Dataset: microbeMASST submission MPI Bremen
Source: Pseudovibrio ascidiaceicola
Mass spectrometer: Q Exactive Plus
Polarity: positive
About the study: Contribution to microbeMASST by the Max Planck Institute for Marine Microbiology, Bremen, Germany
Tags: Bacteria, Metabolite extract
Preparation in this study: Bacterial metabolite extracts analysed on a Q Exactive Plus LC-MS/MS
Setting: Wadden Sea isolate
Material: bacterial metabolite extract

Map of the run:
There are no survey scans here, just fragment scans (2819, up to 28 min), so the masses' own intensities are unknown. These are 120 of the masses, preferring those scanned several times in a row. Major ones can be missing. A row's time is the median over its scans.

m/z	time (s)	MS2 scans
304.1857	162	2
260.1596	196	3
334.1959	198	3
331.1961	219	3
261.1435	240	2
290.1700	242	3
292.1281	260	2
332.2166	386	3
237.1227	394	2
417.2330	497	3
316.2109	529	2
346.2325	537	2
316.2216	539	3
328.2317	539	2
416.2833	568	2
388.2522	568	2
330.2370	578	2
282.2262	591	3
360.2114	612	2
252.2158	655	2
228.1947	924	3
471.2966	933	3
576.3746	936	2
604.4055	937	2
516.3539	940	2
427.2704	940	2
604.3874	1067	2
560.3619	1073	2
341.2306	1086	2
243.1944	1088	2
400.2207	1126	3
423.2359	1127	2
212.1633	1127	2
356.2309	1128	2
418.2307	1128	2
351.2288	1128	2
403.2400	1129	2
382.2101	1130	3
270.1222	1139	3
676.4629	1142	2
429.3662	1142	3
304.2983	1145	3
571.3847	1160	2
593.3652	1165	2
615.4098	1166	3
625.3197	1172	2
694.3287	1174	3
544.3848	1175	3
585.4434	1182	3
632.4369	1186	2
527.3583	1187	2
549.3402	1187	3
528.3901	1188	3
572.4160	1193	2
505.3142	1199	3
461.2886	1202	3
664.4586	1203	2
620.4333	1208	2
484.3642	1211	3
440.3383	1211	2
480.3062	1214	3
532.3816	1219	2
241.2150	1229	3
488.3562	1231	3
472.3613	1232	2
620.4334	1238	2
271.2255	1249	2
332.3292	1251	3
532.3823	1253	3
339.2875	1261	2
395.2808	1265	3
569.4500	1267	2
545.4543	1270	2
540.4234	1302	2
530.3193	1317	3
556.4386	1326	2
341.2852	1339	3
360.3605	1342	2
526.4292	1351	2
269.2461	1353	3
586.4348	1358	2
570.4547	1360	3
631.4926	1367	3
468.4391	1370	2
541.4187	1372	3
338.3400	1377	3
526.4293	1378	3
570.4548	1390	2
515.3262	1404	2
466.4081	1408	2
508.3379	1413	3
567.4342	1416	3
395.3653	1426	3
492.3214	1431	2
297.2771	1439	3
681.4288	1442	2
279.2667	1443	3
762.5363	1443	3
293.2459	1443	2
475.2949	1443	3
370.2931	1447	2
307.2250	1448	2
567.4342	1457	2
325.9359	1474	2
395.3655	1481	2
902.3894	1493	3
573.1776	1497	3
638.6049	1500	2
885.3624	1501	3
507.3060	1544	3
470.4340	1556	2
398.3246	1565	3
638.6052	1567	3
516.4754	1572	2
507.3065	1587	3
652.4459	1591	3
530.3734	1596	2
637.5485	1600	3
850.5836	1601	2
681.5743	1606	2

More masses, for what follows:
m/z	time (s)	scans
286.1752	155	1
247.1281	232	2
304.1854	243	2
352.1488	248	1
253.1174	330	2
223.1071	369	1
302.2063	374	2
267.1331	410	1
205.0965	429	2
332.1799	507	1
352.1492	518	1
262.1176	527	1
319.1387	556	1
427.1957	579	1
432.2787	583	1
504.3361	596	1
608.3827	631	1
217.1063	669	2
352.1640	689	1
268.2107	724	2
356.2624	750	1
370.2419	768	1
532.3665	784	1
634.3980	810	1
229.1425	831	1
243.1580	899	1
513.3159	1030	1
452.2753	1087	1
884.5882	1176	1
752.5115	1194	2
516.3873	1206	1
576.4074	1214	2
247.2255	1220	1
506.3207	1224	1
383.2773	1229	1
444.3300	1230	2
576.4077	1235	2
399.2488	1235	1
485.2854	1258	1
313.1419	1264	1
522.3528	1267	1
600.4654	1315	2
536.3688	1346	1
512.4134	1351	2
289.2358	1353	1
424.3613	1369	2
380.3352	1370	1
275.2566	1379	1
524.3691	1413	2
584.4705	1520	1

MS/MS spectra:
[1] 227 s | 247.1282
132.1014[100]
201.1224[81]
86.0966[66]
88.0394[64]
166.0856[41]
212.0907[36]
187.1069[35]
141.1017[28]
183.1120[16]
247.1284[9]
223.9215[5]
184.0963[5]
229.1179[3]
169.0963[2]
Formula C10H18N2O5, ion [M+H]+. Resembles aspartylleucine (CC(C)CC(NC(=O)C(N)CC(=O)O)C(=O)O) but not peak for peak; possibly an isomer. Compound class: Carboxylic acids and derivatives.
Peaks: m/z 247.1284 C10H19N2O5+ precursor | m/z 229.1179 C10H17N2O4+ (H2O lost) | m/z 212.0907 C10H14NO4+ (H2O + NH3 lost) | m/z 201.1224 C9H17N2O3+ (CH2O2 lost) | m/z 187.1069 C8H15N2O3+ (C2H4O2 lost) | m/z 184.0963 C9H14NO3+ (CH5NO2 lost) | m/z 183.1120 C9H15N2O2+ (CH2O2 + H2O lost) | m/z 169.0963 C8H13N2O2+ (C2H6O3 lost) | m/z 166.0856 C9H12NO2+ | m/z 141.1017 C7H13N2O+ | m/z 132.1014 C6H14NO2+ | m/z 88.0394 C3H6NO2+ | m/z 86.0966 C5H12N+

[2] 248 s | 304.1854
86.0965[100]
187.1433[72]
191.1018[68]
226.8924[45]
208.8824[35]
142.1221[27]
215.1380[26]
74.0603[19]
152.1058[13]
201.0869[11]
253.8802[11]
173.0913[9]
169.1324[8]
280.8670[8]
[M+H]+ of C13H25N3O5; a weak lead is Ile-Thr-Ala, CCC(C)C(N)C(=O)NC(C(=O)NC(C)C(=O)O)C(C)O or something close to it. Confidence 0.52. Likely class: Polypeptides.
Peaks: m/z 215.1380 C10H19N2O3+ (C3H7NO2 lost) | m/z 201.0869 C8H13N2O4+ | m/z 191.1018 C7H15N2O4+ | m/z 187.1433 C9H19N2O2+ | m/z 173.0913 C7H13N2O3+ | m/z 169.1324 C9H17N2O+ | m/z 152.1058 C9H14NO+ | m/z 142.1221 C8H16NO+ | m/z 86.0965 C5H12N+ | m/z 74.0603 C3H8NO+
Chance of each structure for C13H25N3O5 [M+H]+: Ile-Thr-Ala, CCC(C)C(N)C(=O)NC(C(=O)NC(C)C(=O)O)C(C)O 0.45 | Leu-Thr-Ala, CC(C)CC(N)C(=O)NC(C(=O)NC(C)C(=O)O)C(C)O 0.06 | other 0.49

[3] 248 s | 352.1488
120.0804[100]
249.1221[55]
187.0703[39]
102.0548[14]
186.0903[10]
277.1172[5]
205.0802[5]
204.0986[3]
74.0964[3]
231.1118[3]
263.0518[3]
Likely Phe-Glu-Gly, NC(Cc1ccccc1)C(=O)NC(CCC(=O)O)C(=O)NCC(=O)O or a close isomer (C16H21N3O6, [M+H]+). Confidence 0.74. Likely class: Polypeptides.
Peaks: m/z 277.1172 C14H17N2O4+ (C2H5NO2 lost) | m/z 249.1221 C13H17N2O3+ | m/z 187.0703 C7H11N2O4+ | m/z 186.0903 C12H12NO+ | m/z 120.0804 C8H10N+ | m/z 102.0548 C4H8NO2+

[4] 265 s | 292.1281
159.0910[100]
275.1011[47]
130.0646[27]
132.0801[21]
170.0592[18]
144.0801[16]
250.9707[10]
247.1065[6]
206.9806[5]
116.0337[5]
Likely Trp-Ser, NC(Cc1c[nH]c2ccccc12)C(=O)NC(CO)C(=O)O or a close isomer (C14H17N3O4, [M+H]+). Confidence 0.73. Likely class: Carboxylic acids and derivatives.
Peaks: m/z 275.1011 C14H15N2O4+ (NH3 lost) | m/z 247.1065 C13H15N2O3+ (CH3NO lost) | m/z 170.0592 C11H8NO+ | m/z 159.0910 C10H11N2+ | m/z 144.0801 C10H10N+ | m/z 132.0801 C9H10N+ | m/z 130.0646 C9H8N+ | m/z 116.0337 C4H6NO3+

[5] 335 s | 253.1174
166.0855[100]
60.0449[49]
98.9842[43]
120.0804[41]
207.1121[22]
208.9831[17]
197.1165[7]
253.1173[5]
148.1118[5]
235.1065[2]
[M+H]+ of C12H16N2O4: Ser-phe, NC(CO)C(=O)NC(Cc1ccccc1)C(=O)O, or an isomer much like it. Confidence 0.90. Likely class: Carboxylic acids and derivatives.
Peaks: m/z 253.1173 C12H17N2O4+ precursor | m/z 207.1121 C11H15N2O2+ (CH2O2 lost) | m/z 197.1165 C11H17O3+ (CN2O lost) | m/z 166.0855 C9H12NO2+ (C3H5NO2 lost) | m/z 148.1118 C10H14N+ | m/z 120.0804 C8H10N+ | m/z 60.0449 C2H6NO+

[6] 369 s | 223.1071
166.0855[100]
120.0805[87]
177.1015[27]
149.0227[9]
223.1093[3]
Putatively Glycyl-L-phenylalanine (C11H14N2O3, [M+H]+): NCC(=O)NC(Cc1ccccc1)C(=O)O. Compound class: Organic acids and derivatives / Carboxylic acids and derivatives.
Peaks: m/z 223.1093 C11H15N2O3+ precursor | m/z 177.1015 C10H13N2O+ (CH2O2 lost) | m/z 166.0855 C9H12NO2+ (*NC(Cc1ccccc1)C(=O)O) | m/z 120.0805 C8H10N+ phenylalanine immonium

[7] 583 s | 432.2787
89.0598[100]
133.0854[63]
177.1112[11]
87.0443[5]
[M+NH4]+ of C18H38O10, probably Nonaethylene glycol, OCCOCCOCCOCCOCCOCCOCCOCCOCCO. Confidence 0.87. Likely class: Organooxygen compounds.
Peaks: m/z 177.1112 C8H17O4+ (*CCOCCOCCOCCO) | m/z 133.0854 C6H13O3+ (*CCOCCOCCO) | m/z 89.0598 C4H9O2+ (*CCOCCO) | m/z 87.0443 C4H7O2+
Chance of each structure for C18H38O10 [M+NH4]+: Nonaethylene glycol, OCCOCCOCCOCCOCCOCCOCCOCCOCCO 0.87 | other 0.13

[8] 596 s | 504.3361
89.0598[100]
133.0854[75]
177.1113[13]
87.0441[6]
[M+NH4]+ of C22H46O11; best candidate, uncertain: CCOCCOCCOCCOCCOCCOCCOCCOCCOCCOCCO. Confidence 0.63. Likely class: Organooxygen compounds.
Peaks: m/z 177.1113 C8H17O4+ | m/z 133.0854 C6H13O3+ | m/z 89.0598 C4H9O2+ | m/z 87.0441 C4H7O2+
Chance of each structure for C22H46O11 [M+NH4]+: CCOCCOCCOCCOCCOCCOCCOCCOCCOCCOCCO 0.63 | OCCOCCOCCOCCOCCCCOCCOCCOCCOCCOCCO 0.03 | other 0.34

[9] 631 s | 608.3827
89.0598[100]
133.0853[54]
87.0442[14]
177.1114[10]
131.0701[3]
HO-PEG13-OH, OCCOCCOCCOCCOCCOCCOCCOCCOCCOCCOCCOCCOCCO; C26H54O14, [M+NH4]+. No standard was run. Confidence 0.97. Likely class: Organooxygen compounds.
Peaks: m/z 177.1114 C8H17O4+ (*CCOCCOCCOCCO) | m/z 133.0853 C6H13O3+ (*CCOCCOCCO) | m/z 89.0598 C4H9O2+ (*CCOCCO) | m/z 87.0442 C4H7O2+
Chance of each structure for C26H54O14 [M+NH4]+: HO-PEG13-OH, OCCOCCOCCOCCOCCOCCOCCOCCOCCOCCOCCOCCOCCO 0.97 | other 0.03

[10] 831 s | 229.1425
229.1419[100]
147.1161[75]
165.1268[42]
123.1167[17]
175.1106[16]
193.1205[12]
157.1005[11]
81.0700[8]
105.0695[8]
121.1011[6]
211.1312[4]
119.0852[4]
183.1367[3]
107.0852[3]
[M+H]+ of C12H20O4. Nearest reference: FA 12:2;O2; the fit is partial. Only the carbons, unsaturation and extra oxygens of the chain are known. Class: fatty acid.
Peaks: m/z 229.1419 C12H21O4+ precursor | m/z 183.1367 C11H19O2+ (CH2O2 lost) | m/z 175.1106 C12H15O+ (3 H2O lost) | m/z 165.1268 C11H17O+ (CH2O2 + H2O lost) | m/z 157.1005 C12H13+ | m/z 147.1161 C11H15+ | m/z 123.1167 C9H15+ | m/z 121.1011 C9H13+ | m/z 119.0852 C9H11+ | m/z 107.0852 C8H11+ | m/z 105.0695 C8H9+ | m/z 81.0700 C6H9+

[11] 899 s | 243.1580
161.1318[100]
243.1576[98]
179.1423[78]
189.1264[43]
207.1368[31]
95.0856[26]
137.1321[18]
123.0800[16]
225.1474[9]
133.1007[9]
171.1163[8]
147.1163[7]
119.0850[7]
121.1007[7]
A weak lead: FA 13:2;O2, C13H22O4, [M+H]+. Confidence 0.60.
Peaks: m/z 243.1576 C13H23O4+ precursor | m/z 225.1474 C13H21O3+ (H2O lost) | m/z 207.1368 C13H19O2+ (2 H2O lost) | m/z 189.1264 C13H17O+ (3 H2O lost) | m/z 179.1423 C12H19O+ (CH2O2 + H2O lost) | m/z 171.1163 C13H15+ | m/z 161.1318 C12H17+ | m/z 147.1163 C11H15+ | m/z 137.1321 C10H17+ | m/z 133.1007 C10H13+ | m/z 123.0800 C8H11O+ | m/z 121.1007 C9H13+ | m/z 119.0850 C9H11+ | m/z 95.0856 C7H11+

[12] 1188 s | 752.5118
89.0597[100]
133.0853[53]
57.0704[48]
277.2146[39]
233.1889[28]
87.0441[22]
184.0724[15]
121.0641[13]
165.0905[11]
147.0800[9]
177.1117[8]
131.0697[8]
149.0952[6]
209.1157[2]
[M+NH4]+ of C38H70O13; best candidate, uncertain: CC(C)(C)CC(C)(C)c1ccc(OCCOCCOCCOCCOCCOCCOCCOCCOCCOCCOCCOCCO)cc1. Confidence 0.57.
Peaks: m/z 277.2146 C18H29O2+ | m/z 233.1889 C16H25O+ | m/z 177.1117 C8H17O4+ | m/z 165.0905 C10H13O2+ | m/z 149.0952 C10H13O+ | m/z 147.0800 C10H11O+ | m/z 133.0853 C6H13O3+ | m/z 131.0697 C6H11O3+ | m/z 121.0641 C8H9O+ | m/z 89.0597 C4H9O2+ | m/z 87.0441 C4H7O2+ | m/z 57.0704 C4H9+
Chance of each structure for C38H70O13 [M+NH4]+: CC(C)(C)CC(C)(C)c1ccc(OCCOCCOCCOCCOCCOCCOCCOCCOCCOCCOCCOCCO)cc1 0.57 | CCCCCCCCc1ccc(OCCOCCOCCOCCOCCOCCOCCOCCOCCOCCOCCOCCO)cc1 0.08 | other 0.35

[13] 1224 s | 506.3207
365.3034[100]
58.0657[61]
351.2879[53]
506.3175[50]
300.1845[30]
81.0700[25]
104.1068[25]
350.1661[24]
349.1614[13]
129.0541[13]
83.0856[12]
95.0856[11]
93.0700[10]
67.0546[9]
Fragments are those of a lysophosphatidylethanolamine. Mass fits LPE 20:2, C25H48NO7P, as [M+H]+.
Peaks: m/z 506.3175 C25H49NO7P+ precursor | m/z 365.3034 C23H41O3+ | m/z 351.2879 C22H39O3+ | m/z 129.0541 C6H9O3+ | m/z 95.0856 C7H11+ | m/z 93.0700 C7H9+ | m/z 83.0856 C6H11+ | m/z 81.0700 C6H9+ | m/z 67.0546 C5H7+ | m/z 58.0657 C3H8N+

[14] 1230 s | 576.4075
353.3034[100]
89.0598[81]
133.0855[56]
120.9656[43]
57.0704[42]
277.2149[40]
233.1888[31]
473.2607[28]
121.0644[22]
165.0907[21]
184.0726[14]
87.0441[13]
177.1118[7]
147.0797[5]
[M+NH4]+ of C30H54O9; a weak lead is CCCCCCCCc1ccc(OCCOCCOCCOCCOCCOCCOCCOCCO)cc1 or something close to it. Confidence 0.51.
Peaks: m/z 353.3034 C22H41O3+ | m/z 277.2149 C18H29O2+ | m/z 233.1888 C16H25O+ | m/z 177.1118 C8H17O4+ | m/z 165.0907 C10H13O2+ | m/z 147.0797 C10H11O+ | m/z 133.0855 C6H13O3+ | m/z 121.0644 C8H9O+ | m/z 89.0598 C4H9O2+ | m/z 87.0441 C4H7O2+ | m/z 57.0704 C4H9+
Chance of each structure for C30H54O9 [M+NH4]+: CCCCCCCCc1ccc(OCCOCCOCCOCCOCCOCCOCCOCCO)cc1 0.40 | Anapoe-X-114, CC(C)(C)CC(C)(C)c1ccc(OCCOCCOCCOCCOCCOCCOCCOCCO)cc1 0.31 | other 0.29

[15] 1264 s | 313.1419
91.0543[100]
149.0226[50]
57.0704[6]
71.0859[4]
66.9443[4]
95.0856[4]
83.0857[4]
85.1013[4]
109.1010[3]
[M+H]+ of C19H20O4: Benzyl butyl phthalate, CCCCOC(=O)c1ccccc1C(=O)OCc1ccccc1, or an isomer much like it. Confidence 0.94. Likely class: Benzene and substituted derivatives.
Peaks: m/z 149.0226 C8H5O3+ | m/z 91.0543 C7H7+ | m/z 71.0859 C5H11+ | m/z 57.0704 C4H9+

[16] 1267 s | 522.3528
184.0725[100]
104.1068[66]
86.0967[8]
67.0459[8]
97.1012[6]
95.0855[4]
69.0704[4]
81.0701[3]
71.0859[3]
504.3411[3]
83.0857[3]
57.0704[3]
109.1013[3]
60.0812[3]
lysophosphatidylcholine; LPC 18:1; C26H52NO7P; [M+H]+. Double-bond position and branching are not determined.
Peaks: m/z 184.0725 C5H15NO4P+ | m/z 104.1068 C5H14NO+ | m/z 97.1012 C7H13+ | m/z 86.0967 C5H12N+

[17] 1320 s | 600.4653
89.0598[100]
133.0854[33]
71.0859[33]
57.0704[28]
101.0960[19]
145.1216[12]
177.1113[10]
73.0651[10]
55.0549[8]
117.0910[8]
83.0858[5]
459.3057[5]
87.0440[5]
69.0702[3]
C30H62O10, [M+NH4]+: Polidocanol or an isomer (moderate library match). C(CCCCCCCCC)CCOCCOCCOCCOCCOCCOCCOCCOCCOCCO Chain, branch and double-bond positions are not determined. Class: Organic oxygen compounds / Organooxygen compounds.
Peaks: m/z 177.1113 C8H17O4+ | m/z 133.0854 C6H13O3+ | m/z 117.0910 C6H13O2+ | m/z 89.0598 C4H9O2+ | m/z 87.0440 C4H7O2+ | m/z 83.0858 C6H11+ | m/z 73.0651 C4H9O+ | m/z 71.0859 C5H11+ | m/z 69.0702 C5H9+ | m/z 57.0704 C4H9+ | m/z 55.0549 C4H7+

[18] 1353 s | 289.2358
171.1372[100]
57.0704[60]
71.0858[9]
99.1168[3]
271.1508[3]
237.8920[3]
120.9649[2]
[M+H]+ of C16H32O4; best candidate, uncertain: 2-(2-butoxyethoxy)ethyl 2-ethylhexanoate, CCCCOCCOCCOC(=O)C(CC)CCCC. Confidence 0.51. Likely class: Fatty Acyls.
Peaks: m/z 171.1372 C10H19O2+ | m/z 71.0858 C5H11+ | m/z 57.0704 C4H9+
Chance of each structure for C16H32O4 [M+H]+: 2-(2-butoxyethoxy)ethyl 2-ethylhexanoate, CCCCOCCOCCOC(=O)C(CC)CCCC 0.51 | other 0.49

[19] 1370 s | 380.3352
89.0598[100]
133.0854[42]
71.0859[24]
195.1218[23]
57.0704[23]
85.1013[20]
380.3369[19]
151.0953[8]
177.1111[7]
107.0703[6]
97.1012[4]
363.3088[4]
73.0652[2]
Likely 3,6,9,12-Tetraoxatetracosan-1-ol, CCCCCCCCCCCCOCCOCCOCCOCCO or a close isomer (C20H42O5, [M+NH4]+). Confidence 0.81. Likely class: Organooxygen compounds.
Peaks: m/z 380.3369 C20H46NO5+ precursor | m/z 195.1218 C8H19O5+ | m/z 151.0953 C6H15O4+ | m/z 107.0703 C4H11O3+ | m/z 97.1012 C7H13+ | m/z 85.1013 C6H13+ | m/z 71.0859 C5H11+ | m/z 57.0704 C4H9+

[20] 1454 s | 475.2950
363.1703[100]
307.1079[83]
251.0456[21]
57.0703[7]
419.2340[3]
[M+H]+ of C28H43O4P; best candidate, uncertain: bis(2,4-ditert-butylphenyl) hydrogen phosphate, CC(C)(C)c1ccc(OP(=O)(O)Oc2ccc(C(C)(C)C)cc2C(C)(C)C)c(C(C)(C)C)c1. Confidence 0.59. Likely class: Organic phosphoric acids and derivatives.
Peaks: m/z 363.1703 C20H28O4P+ | m/z 307.1079 C16H20O4P+ | m/z 251.0456 C12H12O4P+ | m/z 57.0703 C4H9+
Chance of each structure for C28H43O4P [M+H]+: bis(2,4-ditert-butylphenyl) hydrogen phosphate, CC(C)(C)c1ccc(OP(=O)(O)Oc2ccc(C(C)(C)C)cc2C(C)(C)C)c(C(C)(C)C)c1 0.59 | other 0.41

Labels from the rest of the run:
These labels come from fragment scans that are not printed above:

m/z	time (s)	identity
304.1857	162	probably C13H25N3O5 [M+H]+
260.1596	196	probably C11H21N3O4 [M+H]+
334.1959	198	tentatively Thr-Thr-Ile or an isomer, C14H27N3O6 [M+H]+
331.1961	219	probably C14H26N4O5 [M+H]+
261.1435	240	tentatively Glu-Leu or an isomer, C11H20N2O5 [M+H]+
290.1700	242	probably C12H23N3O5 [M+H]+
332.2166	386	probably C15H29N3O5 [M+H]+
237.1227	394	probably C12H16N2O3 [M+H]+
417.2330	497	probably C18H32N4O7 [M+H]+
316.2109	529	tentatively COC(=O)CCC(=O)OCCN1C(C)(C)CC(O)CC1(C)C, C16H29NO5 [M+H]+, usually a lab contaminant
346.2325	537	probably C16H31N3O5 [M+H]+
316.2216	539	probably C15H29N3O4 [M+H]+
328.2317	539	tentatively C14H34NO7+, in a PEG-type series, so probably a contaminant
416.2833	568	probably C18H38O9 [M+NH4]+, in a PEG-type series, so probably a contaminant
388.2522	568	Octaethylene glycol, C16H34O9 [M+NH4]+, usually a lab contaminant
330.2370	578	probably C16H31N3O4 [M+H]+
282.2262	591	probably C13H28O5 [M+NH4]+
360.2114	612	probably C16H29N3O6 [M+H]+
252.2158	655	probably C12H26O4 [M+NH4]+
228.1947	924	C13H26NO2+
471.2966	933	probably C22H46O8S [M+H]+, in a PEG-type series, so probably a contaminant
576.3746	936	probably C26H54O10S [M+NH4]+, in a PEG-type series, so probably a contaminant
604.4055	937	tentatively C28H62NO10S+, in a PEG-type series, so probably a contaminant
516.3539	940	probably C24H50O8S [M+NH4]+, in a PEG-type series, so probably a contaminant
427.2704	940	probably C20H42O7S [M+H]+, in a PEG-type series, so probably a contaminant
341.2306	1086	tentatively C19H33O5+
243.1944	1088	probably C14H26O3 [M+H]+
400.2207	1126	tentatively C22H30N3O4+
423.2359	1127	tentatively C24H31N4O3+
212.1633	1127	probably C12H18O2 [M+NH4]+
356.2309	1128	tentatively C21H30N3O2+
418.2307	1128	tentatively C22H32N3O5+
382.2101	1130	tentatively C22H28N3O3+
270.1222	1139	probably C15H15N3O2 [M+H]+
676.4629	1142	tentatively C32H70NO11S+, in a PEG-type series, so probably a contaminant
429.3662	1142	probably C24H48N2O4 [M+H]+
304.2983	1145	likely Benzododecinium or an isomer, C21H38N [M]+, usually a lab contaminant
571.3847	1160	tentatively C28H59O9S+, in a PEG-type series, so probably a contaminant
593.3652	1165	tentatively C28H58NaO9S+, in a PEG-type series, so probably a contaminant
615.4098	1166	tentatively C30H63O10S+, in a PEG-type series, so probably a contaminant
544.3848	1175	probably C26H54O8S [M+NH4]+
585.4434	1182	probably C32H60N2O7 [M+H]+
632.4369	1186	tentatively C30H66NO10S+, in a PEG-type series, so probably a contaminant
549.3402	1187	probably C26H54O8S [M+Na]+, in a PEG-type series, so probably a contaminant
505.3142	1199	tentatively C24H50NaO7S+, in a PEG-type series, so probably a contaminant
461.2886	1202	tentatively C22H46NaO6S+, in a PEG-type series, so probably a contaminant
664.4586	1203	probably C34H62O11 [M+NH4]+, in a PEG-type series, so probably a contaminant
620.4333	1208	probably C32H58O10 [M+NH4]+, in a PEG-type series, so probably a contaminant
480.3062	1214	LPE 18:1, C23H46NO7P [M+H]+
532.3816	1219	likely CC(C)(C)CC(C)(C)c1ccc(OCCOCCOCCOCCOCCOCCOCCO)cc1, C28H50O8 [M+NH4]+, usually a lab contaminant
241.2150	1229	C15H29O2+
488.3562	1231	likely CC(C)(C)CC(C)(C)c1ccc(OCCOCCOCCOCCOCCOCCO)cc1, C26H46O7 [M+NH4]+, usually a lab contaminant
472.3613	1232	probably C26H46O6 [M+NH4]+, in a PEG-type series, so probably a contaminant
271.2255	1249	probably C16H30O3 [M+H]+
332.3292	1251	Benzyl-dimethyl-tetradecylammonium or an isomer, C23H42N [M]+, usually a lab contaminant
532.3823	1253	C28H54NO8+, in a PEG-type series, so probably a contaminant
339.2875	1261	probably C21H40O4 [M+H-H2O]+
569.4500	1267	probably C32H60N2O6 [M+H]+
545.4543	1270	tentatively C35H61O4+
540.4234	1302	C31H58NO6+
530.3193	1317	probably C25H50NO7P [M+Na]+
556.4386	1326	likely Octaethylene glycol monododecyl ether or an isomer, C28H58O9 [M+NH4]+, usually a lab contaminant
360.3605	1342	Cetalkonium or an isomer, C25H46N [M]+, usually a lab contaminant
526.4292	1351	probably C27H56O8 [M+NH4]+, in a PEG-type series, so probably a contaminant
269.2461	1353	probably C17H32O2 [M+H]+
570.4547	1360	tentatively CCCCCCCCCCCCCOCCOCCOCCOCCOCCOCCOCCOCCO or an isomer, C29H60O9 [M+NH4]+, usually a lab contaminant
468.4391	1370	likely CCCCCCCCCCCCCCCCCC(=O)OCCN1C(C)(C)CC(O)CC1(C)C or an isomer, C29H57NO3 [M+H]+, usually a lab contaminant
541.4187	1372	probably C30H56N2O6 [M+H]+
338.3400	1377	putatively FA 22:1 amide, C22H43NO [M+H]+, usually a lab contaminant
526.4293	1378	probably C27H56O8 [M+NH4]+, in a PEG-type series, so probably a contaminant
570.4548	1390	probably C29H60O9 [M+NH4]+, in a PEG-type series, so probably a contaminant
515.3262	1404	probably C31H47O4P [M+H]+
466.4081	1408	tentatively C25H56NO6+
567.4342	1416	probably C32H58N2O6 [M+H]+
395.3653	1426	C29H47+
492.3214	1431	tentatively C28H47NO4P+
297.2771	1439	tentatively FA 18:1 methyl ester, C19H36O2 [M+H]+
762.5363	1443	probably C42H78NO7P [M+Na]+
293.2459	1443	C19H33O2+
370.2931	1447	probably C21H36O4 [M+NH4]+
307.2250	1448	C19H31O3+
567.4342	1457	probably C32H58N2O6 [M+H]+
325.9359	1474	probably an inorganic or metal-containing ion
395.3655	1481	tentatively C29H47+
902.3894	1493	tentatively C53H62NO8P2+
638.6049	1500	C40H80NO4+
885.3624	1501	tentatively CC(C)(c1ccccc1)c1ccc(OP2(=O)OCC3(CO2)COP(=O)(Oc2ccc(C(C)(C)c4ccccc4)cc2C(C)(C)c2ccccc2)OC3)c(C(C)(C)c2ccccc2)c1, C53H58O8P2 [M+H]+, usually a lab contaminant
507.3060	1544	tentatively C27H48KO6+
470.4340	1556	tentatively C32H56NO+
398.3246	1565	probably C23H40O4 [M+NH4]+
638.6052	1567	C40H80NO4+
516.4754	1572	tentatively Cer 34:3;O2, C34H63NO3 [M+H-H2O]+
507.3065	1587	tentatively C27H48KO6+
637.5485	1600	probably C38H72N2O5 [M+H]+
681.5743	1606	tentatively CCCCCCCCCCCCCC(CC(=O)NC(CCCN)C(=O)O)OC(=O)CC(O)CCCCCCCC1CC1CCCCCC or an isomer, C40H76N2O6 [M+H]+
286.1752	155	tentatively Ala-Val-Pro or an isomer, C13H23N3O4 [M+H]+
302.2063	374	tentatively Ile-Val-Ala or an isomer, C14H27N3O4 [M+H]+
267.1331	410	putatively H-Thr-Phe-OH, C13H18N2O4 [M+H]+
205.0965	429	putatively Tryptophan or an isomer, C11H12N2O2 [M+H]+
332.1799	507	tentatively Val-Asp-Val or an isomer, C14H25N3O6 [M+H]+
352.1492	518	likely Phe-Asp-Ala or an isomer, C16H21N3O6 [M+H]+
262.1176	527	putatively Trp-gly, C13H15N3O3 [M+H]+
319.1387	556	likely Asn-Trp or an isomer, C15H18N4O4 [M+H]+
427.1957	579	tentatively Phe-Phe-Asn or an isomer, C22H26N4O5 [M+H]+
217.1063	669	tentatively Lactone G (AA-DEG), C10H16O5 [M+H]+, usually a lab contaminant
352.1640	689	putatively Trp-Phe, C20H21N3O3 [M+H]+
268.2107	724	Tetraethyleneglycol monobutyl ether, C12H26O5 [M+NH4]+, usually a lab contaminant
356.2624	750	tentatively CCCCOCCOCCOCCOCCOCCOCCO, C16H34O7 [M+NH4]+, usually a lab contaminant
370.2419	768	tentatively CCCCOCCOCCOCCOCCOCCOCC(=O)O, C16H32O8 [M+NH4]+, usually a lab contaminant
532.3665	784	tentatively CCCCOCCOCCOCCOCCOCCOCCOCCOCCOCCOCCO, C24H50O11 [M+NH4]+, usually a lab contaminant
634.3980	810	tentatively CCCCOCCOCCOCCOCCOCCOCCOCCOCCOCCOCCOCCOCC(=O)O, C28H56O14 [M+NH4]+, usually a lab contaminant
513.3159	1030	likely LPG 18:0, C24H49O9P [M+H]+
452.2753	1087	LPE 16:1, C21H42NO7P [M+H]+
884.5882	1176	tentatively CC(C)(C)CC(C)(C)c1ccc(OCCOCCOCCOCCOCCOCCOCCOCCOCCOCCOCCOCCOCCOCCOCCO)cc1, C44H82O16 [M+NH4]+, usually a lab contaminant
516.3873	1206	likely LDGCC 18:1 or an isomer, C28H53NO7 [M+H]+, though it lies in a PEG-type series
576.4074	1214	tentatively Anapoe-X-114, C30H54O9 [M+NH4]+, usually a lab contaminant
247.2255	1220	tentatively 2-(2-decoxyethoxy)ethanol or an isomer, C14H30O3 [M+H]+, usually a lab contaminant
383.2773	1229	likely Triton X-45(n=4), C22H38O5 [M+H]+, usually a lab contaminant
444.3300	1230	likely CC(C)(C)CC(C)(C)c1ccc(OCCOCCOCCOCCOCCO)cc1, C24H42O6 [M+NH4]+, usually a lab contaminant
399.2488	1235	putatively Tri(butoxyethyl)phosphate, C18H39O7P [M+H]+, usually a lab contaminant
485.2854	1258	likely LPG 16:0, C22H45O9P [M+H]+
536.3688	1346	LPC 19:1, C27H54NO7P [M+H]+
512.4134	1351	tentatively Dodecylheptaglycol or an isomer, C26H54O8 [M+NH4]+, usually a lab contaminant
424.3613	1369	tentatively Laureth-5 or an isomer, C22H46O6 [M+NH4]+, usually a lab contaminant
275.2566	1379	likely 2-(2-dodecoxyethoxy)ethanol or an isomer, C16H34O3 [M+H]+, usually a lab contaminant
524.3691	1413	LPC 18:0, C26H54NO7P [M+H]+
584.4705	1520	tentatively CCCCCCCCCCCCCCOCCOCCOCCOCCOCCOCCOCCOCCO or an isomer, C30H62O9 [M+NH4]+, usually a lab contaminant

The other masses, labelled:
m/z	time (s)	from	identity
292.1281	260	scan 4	likely Trp-Ser or an isomer, C14H17N3O4 [M+H]+
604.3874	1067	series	likely an ethoxylated polymer, in a series 44.026 Da apart in neutral mass
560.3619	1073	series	likely an ethoxylated polymer, in a series 44.026 Da apart in neutral mass
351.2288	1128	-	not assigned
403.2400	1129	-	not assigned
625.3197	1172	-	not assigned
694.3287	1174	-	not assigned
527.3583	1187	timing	probably [M+H]+ of the molecule that gives 549.3402 (C26H54O8S), in a PEG-type series, so probably a contaminant
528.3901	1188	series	likely an ethoxylated polymer, in a series 44.026 Da apart in neutral mass
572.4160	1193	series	likely an ethoxylated polymer, in a series 44.026 Da apart in neutral mass
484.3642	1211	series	likely an ethoxylated polymer, in a series 44.026 Da apart in neutral mass
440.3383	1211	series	likely an ethoxylated polymer, in a series 44.026 Da apart in neutral mass
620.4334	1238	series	likely an ethoxylated polymer, in a series 44.026 Da apart in neutral mass
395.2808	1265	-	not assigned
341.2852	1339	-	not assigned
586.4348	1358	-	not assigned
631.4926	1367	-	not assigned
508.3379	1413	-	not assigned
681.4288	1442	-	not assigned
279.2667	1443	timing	probably [M+H-H2O]+ of the molecule that gives 297.2771 (tentatively FA 18:1 methyl ester)
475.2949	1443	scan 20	tentatively bis(2,4-ditert-butylphenyl) hydrogen phosphate, C28H43O4P [M+H]+, usually a lab contaminant
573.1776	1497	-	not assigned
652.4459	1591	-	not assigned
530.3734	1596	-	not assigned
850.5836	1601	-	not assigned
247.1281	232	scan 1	tentatively aspartylleucine or an isomer, C10H18N2O5 [M+H]+
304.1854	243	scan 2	tentatively Ile-Thr-Ala or an isomer, C13H25N3O5 [M+H]+
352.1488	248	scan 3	likely Phe-Glu-Gly or an isomer, C16H21N3O6 [M+H]+
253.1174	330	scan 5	Ser-phe or an isomer, C12H16N2O4 [M+H]+
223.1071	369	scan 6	putatively Glycyl-L-phenylalanine, C11H14N2O3 [M+H]+
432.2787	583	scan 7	likely Nonaethylene glycol, C18H38O10 [M+NH4]+, usually a lab contaminant
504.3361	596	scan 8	tentatively CCOCCOCCOCCOCCOCCOCCOCCOCCOCCOCCO, C22H46O11 [M+NH4]+, usually a lab contaminant
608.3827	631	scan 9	HO-PEG13-OH, C26H54O14 [M+NH4]+, usually a lab contaminant
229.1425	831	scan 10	tentatively FA 12:2;O2 or an isomer, C12H20O4 [M+H]+
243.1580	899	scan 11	tentatively FA 13:2;O2, C13H22O4 [M+H]+
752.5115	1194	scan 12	tentatively CC(C)(C)CC(C)(C)c1ccc(OCCOCCOCCOCCOCCOCCOCCOCCOCCOCCOCCOCCO)cc1, C38H70O13 [M+NH4]+, usually a lab contaminant
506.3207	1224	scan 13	LPE 20:2, C25H48NO7P [M+H]+
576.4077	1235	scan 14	tentatively CCCCCCCCc1ccc(OCCOCCOCCOCCOCCOCCOCCOCCO)cc1 or an isomer, C30H54O9 [M+NH4]+, usually a lab contaminant
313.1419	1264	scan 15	Benzyl butyl phthalate or an isomer, C19H20O4 [M+H]+, usually a lab contaminant
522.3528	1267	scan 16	LPC 18:1, C26H52NO7P [M+H]+
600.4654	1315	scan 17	tentatively Polidocanol or an isomer, C30H62O10 [M+NH4]+, usually a lab contaminant
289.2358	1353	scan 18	tentatively 2-(2-butoxyethoxy)ethyl 2-ethylhexanoate, C16H32O4 [M+H]+, usually a lab contaminant
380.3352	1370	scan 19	likely 3,6,9,12-Tetraoxatetracosan-1-ol or an isomer, C20H42O5 [M+NH4]+, usually a lab contaminant

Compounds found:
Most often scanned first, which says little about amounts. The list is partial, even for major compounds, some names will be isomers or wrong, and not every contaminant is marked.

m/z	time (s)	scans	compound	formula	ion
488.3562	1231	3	likely CC(C)(C)CC(C)(C)c1ccc(OCCOCCOCCOCCOCCOCCO)cc1, usually a lab contaminant	C26H46O7	[M+NH4]+
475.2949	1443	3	tentatively bis(2,4-ditert-butylphenyl) hydrogen phosphate, usually a lab contaminant	C28H43O4P	[M+H]+
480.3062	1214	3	LPE 18:1	C23H46NO7P	[M+H]+
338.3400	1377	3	putatively FA 22:1 amide, usually a lab contaminant	C22H43NO	[M+H]+
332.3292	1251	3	Benzyl-dimethyl-tetradecylammonium or an isomer, usually a lab contaminant	C23H42N	[M]+
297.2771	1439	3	tentatively FA 18:1 methyl ester	C19H36O2	[M+H]+
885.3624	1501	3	tentatively CC(C)(c1ccccc1)c1ccc(OP2(=O)OCC3(CO2)COP(=O)(Oc2ccc(C(C)(C)c4ccccc4)cc2C(C)(C)c2ccccc2)OC3)c(C(C)(C)c2ccccc2)c1, usually a lab contaminant	C53H58O8P2	[M+H]+
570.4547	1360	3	tentatively CCCCCCCCCCCCCOCCOCCOCCOCCOCCOCCOCCOCCO or an isomer, usually a lab contaminant	C29H60O9	[M+NH4]+
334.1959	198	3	tentatively Thr-Thr-Ile or an isomer	C14H27N3O6	[M+H]+
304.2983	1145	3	likely Benzododecinium or an isomer, usually a lab contaminant	C21H38N	[M]+
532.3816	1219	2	likely CC(C)(C)CC(C)(C)c1ccc(OCCOCCOCCOCCOCCOCCOCCO)cc1, usually a lab contaminant	C28H50O8	[M+NH4]+
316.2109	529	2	tentatively COC(=O)CCC(=O)OCCN1C(C)(C)CC(O)CC1(C)C, usually a lab contaminant	C16H29NO5	[M+H]+
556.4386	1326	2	likely Octaethylene glycol monododecyl ether or an isomer, usually a lab contaminant	C28H58O9	[M+NH4]+
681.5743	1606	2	tentatively CCCCCCCCCCCCCC(CC(=O)NC(CCCN)C(=O)O)OC(=O)CC(O)CCCCCCCC1CC1CCCCCC or an isomer	C40H76N2O6	[M+H]+
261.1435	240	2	tentatively Glu-Leu or an isomer	C11H20N2O5	[M+H]+
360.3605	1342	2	Cetalkonium or an isomer, usually a lab contaminant	C25H46N	[M]+
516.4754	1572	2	tentatively Cer 34:3;O2	C34H63NO3	[M+H-H2O]+
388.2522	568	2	Octaethylene glycol, usually a lab contaminant	C16H34O9	[M+NH4]+
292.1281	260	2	likely Trp-Ser or an isomer	C14H17N3O4	[M+H]+
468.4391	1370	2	likely CCCCCCCCCCCCCCCCCC(=O)OCCN1C(C)(C)CC(O)CC1(C)C or an isomer, usually a lab contaminant	C29H57NO3	[M+H]+
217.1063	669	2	tentatively Lactone G (AA-DEG), usually a lab contaminant	C10H16O5	[M+H]+
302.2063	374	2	tentatively Ile-Val-Ala or an isomer	C14H27N3O4	[M+H]+
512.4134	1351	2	tentatively Dodecylheptaglycol or an isomer, usually a lab contaminant	C26H54O8	[M+NH4]+
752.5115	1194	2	tentatively CC(C)(C)CC(C)(C)c1ccc(OCCOCCOCCOCCOCCOCCOCCOCCOCCOCCOCCOCCO)cc1, usually a lab contaminant	C38H70O13	[M+NH4]+
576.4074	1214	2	tentatively Anapoe-X-114, usually a lab contaminant	C30H54O9	[M+NH4]+
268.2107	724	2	Tetraethyleneglycol monobutyl ether, usually a lab contaminant	C12H26O5	[M+NH4]+
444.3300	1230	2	likely CC(C)(C)CC(C)(C)c1ccc(OCCOCCOCCOCCOCCO)cc1, usually a lab contaminant	C24H42O6	[M+NH4]+
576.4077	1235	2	tentatively CCCCCCCCc1ccc(OCCOCCOCCOCCOCCOCCOCCOCCO)cc1 or an isomer, usually a lab contaminant	C30H54O9	[M+NH4]+
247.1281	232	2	tentatively aspartylleucine or an isomer	C10H18N2O5	[M+H]+
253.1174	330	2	Ser-phe or an isomer	C12H16N2O4	[M+H]+
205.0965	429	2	putatively Tryptophan or an isomer	C11H12N2O2	[M+H]+
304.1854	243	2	tentatively Ile-Thr-Ala or an isomer	C13H25N3O5	[M+H]+
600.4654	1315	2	tentatively Polidocanol or an isomer, usually a lab contaminant	C30H62O10	[M+NH4]+
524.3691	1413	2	LPC 18:0	C26H54NO7P	[M+H]+
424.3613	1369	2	tentatively Laureth-5 or an isomer, usually a lab contaminant	C22H46O6	[M+NH4]+
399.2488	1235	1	putatively Tri(butoxyethyl)phosphate, usually a lab contaminant	C18H39O7P	[M+H]+
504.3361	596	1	tentatively CCOCCOCCOCCOCCOCCOCCOCCOCCOCCOCCO, usually a lab contaminant	C22H46O11	[M+NH4]+
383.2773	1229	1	likely Triton X-45(n=4), usually a lab contaminant	C22H38O5	[M+H]+
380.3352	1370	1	likely 3,6,9,12-Tetraoxatetracosan-1-ol or an isomer, usually a lab contaminant	C20H42O5	[M+NH4]+
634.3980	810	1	tentatively CCCCOCCOCCOCCOCCOCCOCCOCCOCCOCCOCCOCCOCC(=O)O, usually a lab contaminant	C28H56O14	[M+NH4]+
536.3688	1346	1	LPC 19:1	C27H54NO7P	[M+H]+
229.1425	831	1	tentatively FA 12:2;O2 or an isomer	C12H20O4	[M+H]+
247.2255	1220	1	tentatively 2-(2-decoxyethoxy)ethanol or an isomer, usually a lab contaminant	C14H30O3	[M+H]+
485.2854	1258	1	likely LPG 16:0	C22H45O9P	[M+H]+
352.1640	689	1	putatively Trp-Phe	C20H21N3O3	[M+H]+
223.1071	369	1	putatively Glycyl-L-phenylalanine	C11H14N2O3	[M+H]+
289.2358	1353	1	tentatively 2-(2-butoxyethoxy)ethyl 2-ethylhexanoate, usually a lab contaminant	C16H32O4	[M+H]+
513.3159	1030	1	likely LPG 18:0	C24H49O9P	[M+H]+
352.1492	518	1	likely Phe-Asp-Ala or an isomer	C16H21N3O6	[M+H]+
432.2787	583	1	likely Nonaethylene glycol, usually a lab contaminant	C18H38O10	[M+NH4]+
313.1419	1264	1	Benzyl butyl phthalate or an isomer, usually a lab contaminant	C19H20O4	[M+H]+
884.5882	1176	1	tentatively CC(C)(C)CC(C)(C)c1ccc(OCCOCCOCCOCCOCCOCCOCCOCCOCCOCCOCCOCCOCCOCCOCCO)cc1, usually a lab contaminant	C44H82O16	[M+NH4]+
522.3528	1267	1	LPC 18:1	C26H52NO7P	[M+H]+
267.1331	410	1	putatively H-Thr-Phe-OH	C13H18N2O4	[M+H]+
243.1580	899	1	tentatively FA 13:2;O2	C13H22O4	[M+H]+
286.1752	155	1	tentatively Ala-Val-Pro or an isomer	C13H23N3O4	[M+H]+
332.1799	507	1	tentatively Val-Asp-Val or an isomer	C14H25N3O6	[M+H]+
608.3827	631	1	HO-PEG13-OH, usually a lab contaminant	C26H54O14	[M+NH4]+
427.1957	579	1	tentatively Phe-Phe-Asn or an isomer	C22H26N4O5	[M+H]+
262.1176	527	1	putatively Trp-gly	C13H15N3O3	[M+H]+
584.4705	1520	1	tentatively CCCCCCCCCCCCCCOCCOCCOCCOCCOCCOCCOCCOCCO or an isomer, usually a lab contaminant	C30H62O9	[M+NH4]+
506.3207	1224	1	LPE 20:2	C25H48NO7P	[M+H]+
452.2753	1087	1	LPE 16:1	C21H42NO7P	[M+H]+
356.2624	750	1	tentatively CCCCOCCOCCOCCOCCOCCOCCO, usually a lab contaminant	C16H34O7	[M+NH4]+
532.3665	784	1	tentatively CCCCOCCOCCOCCOCCOCCOCCOCCOCCOCCOCCO, usually a lab contaminant	C24H50O11	[M+NH4]+
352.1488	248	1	likely Phe-Glu-Gly or an isomer	C16H21N3O6	[M+H]+
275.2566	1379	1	likely 2-(2-dodecoxyethoxy)ethanol or an isomer, usually a lab contaminant	C16H34O3	[M+H]+
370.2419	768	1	tentatively CCCCOCCOCCOCCOCCOCCOCC(=O)O, usually a lab contaminant	C16H32O8	[M+NH4]+
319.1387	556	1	likely Asn-Trp or an isomer	C15H18N4O4	[M+H]+
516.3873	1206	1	likely LDGCC 18:1 or an isomer	C28H53NO7	[M+H]+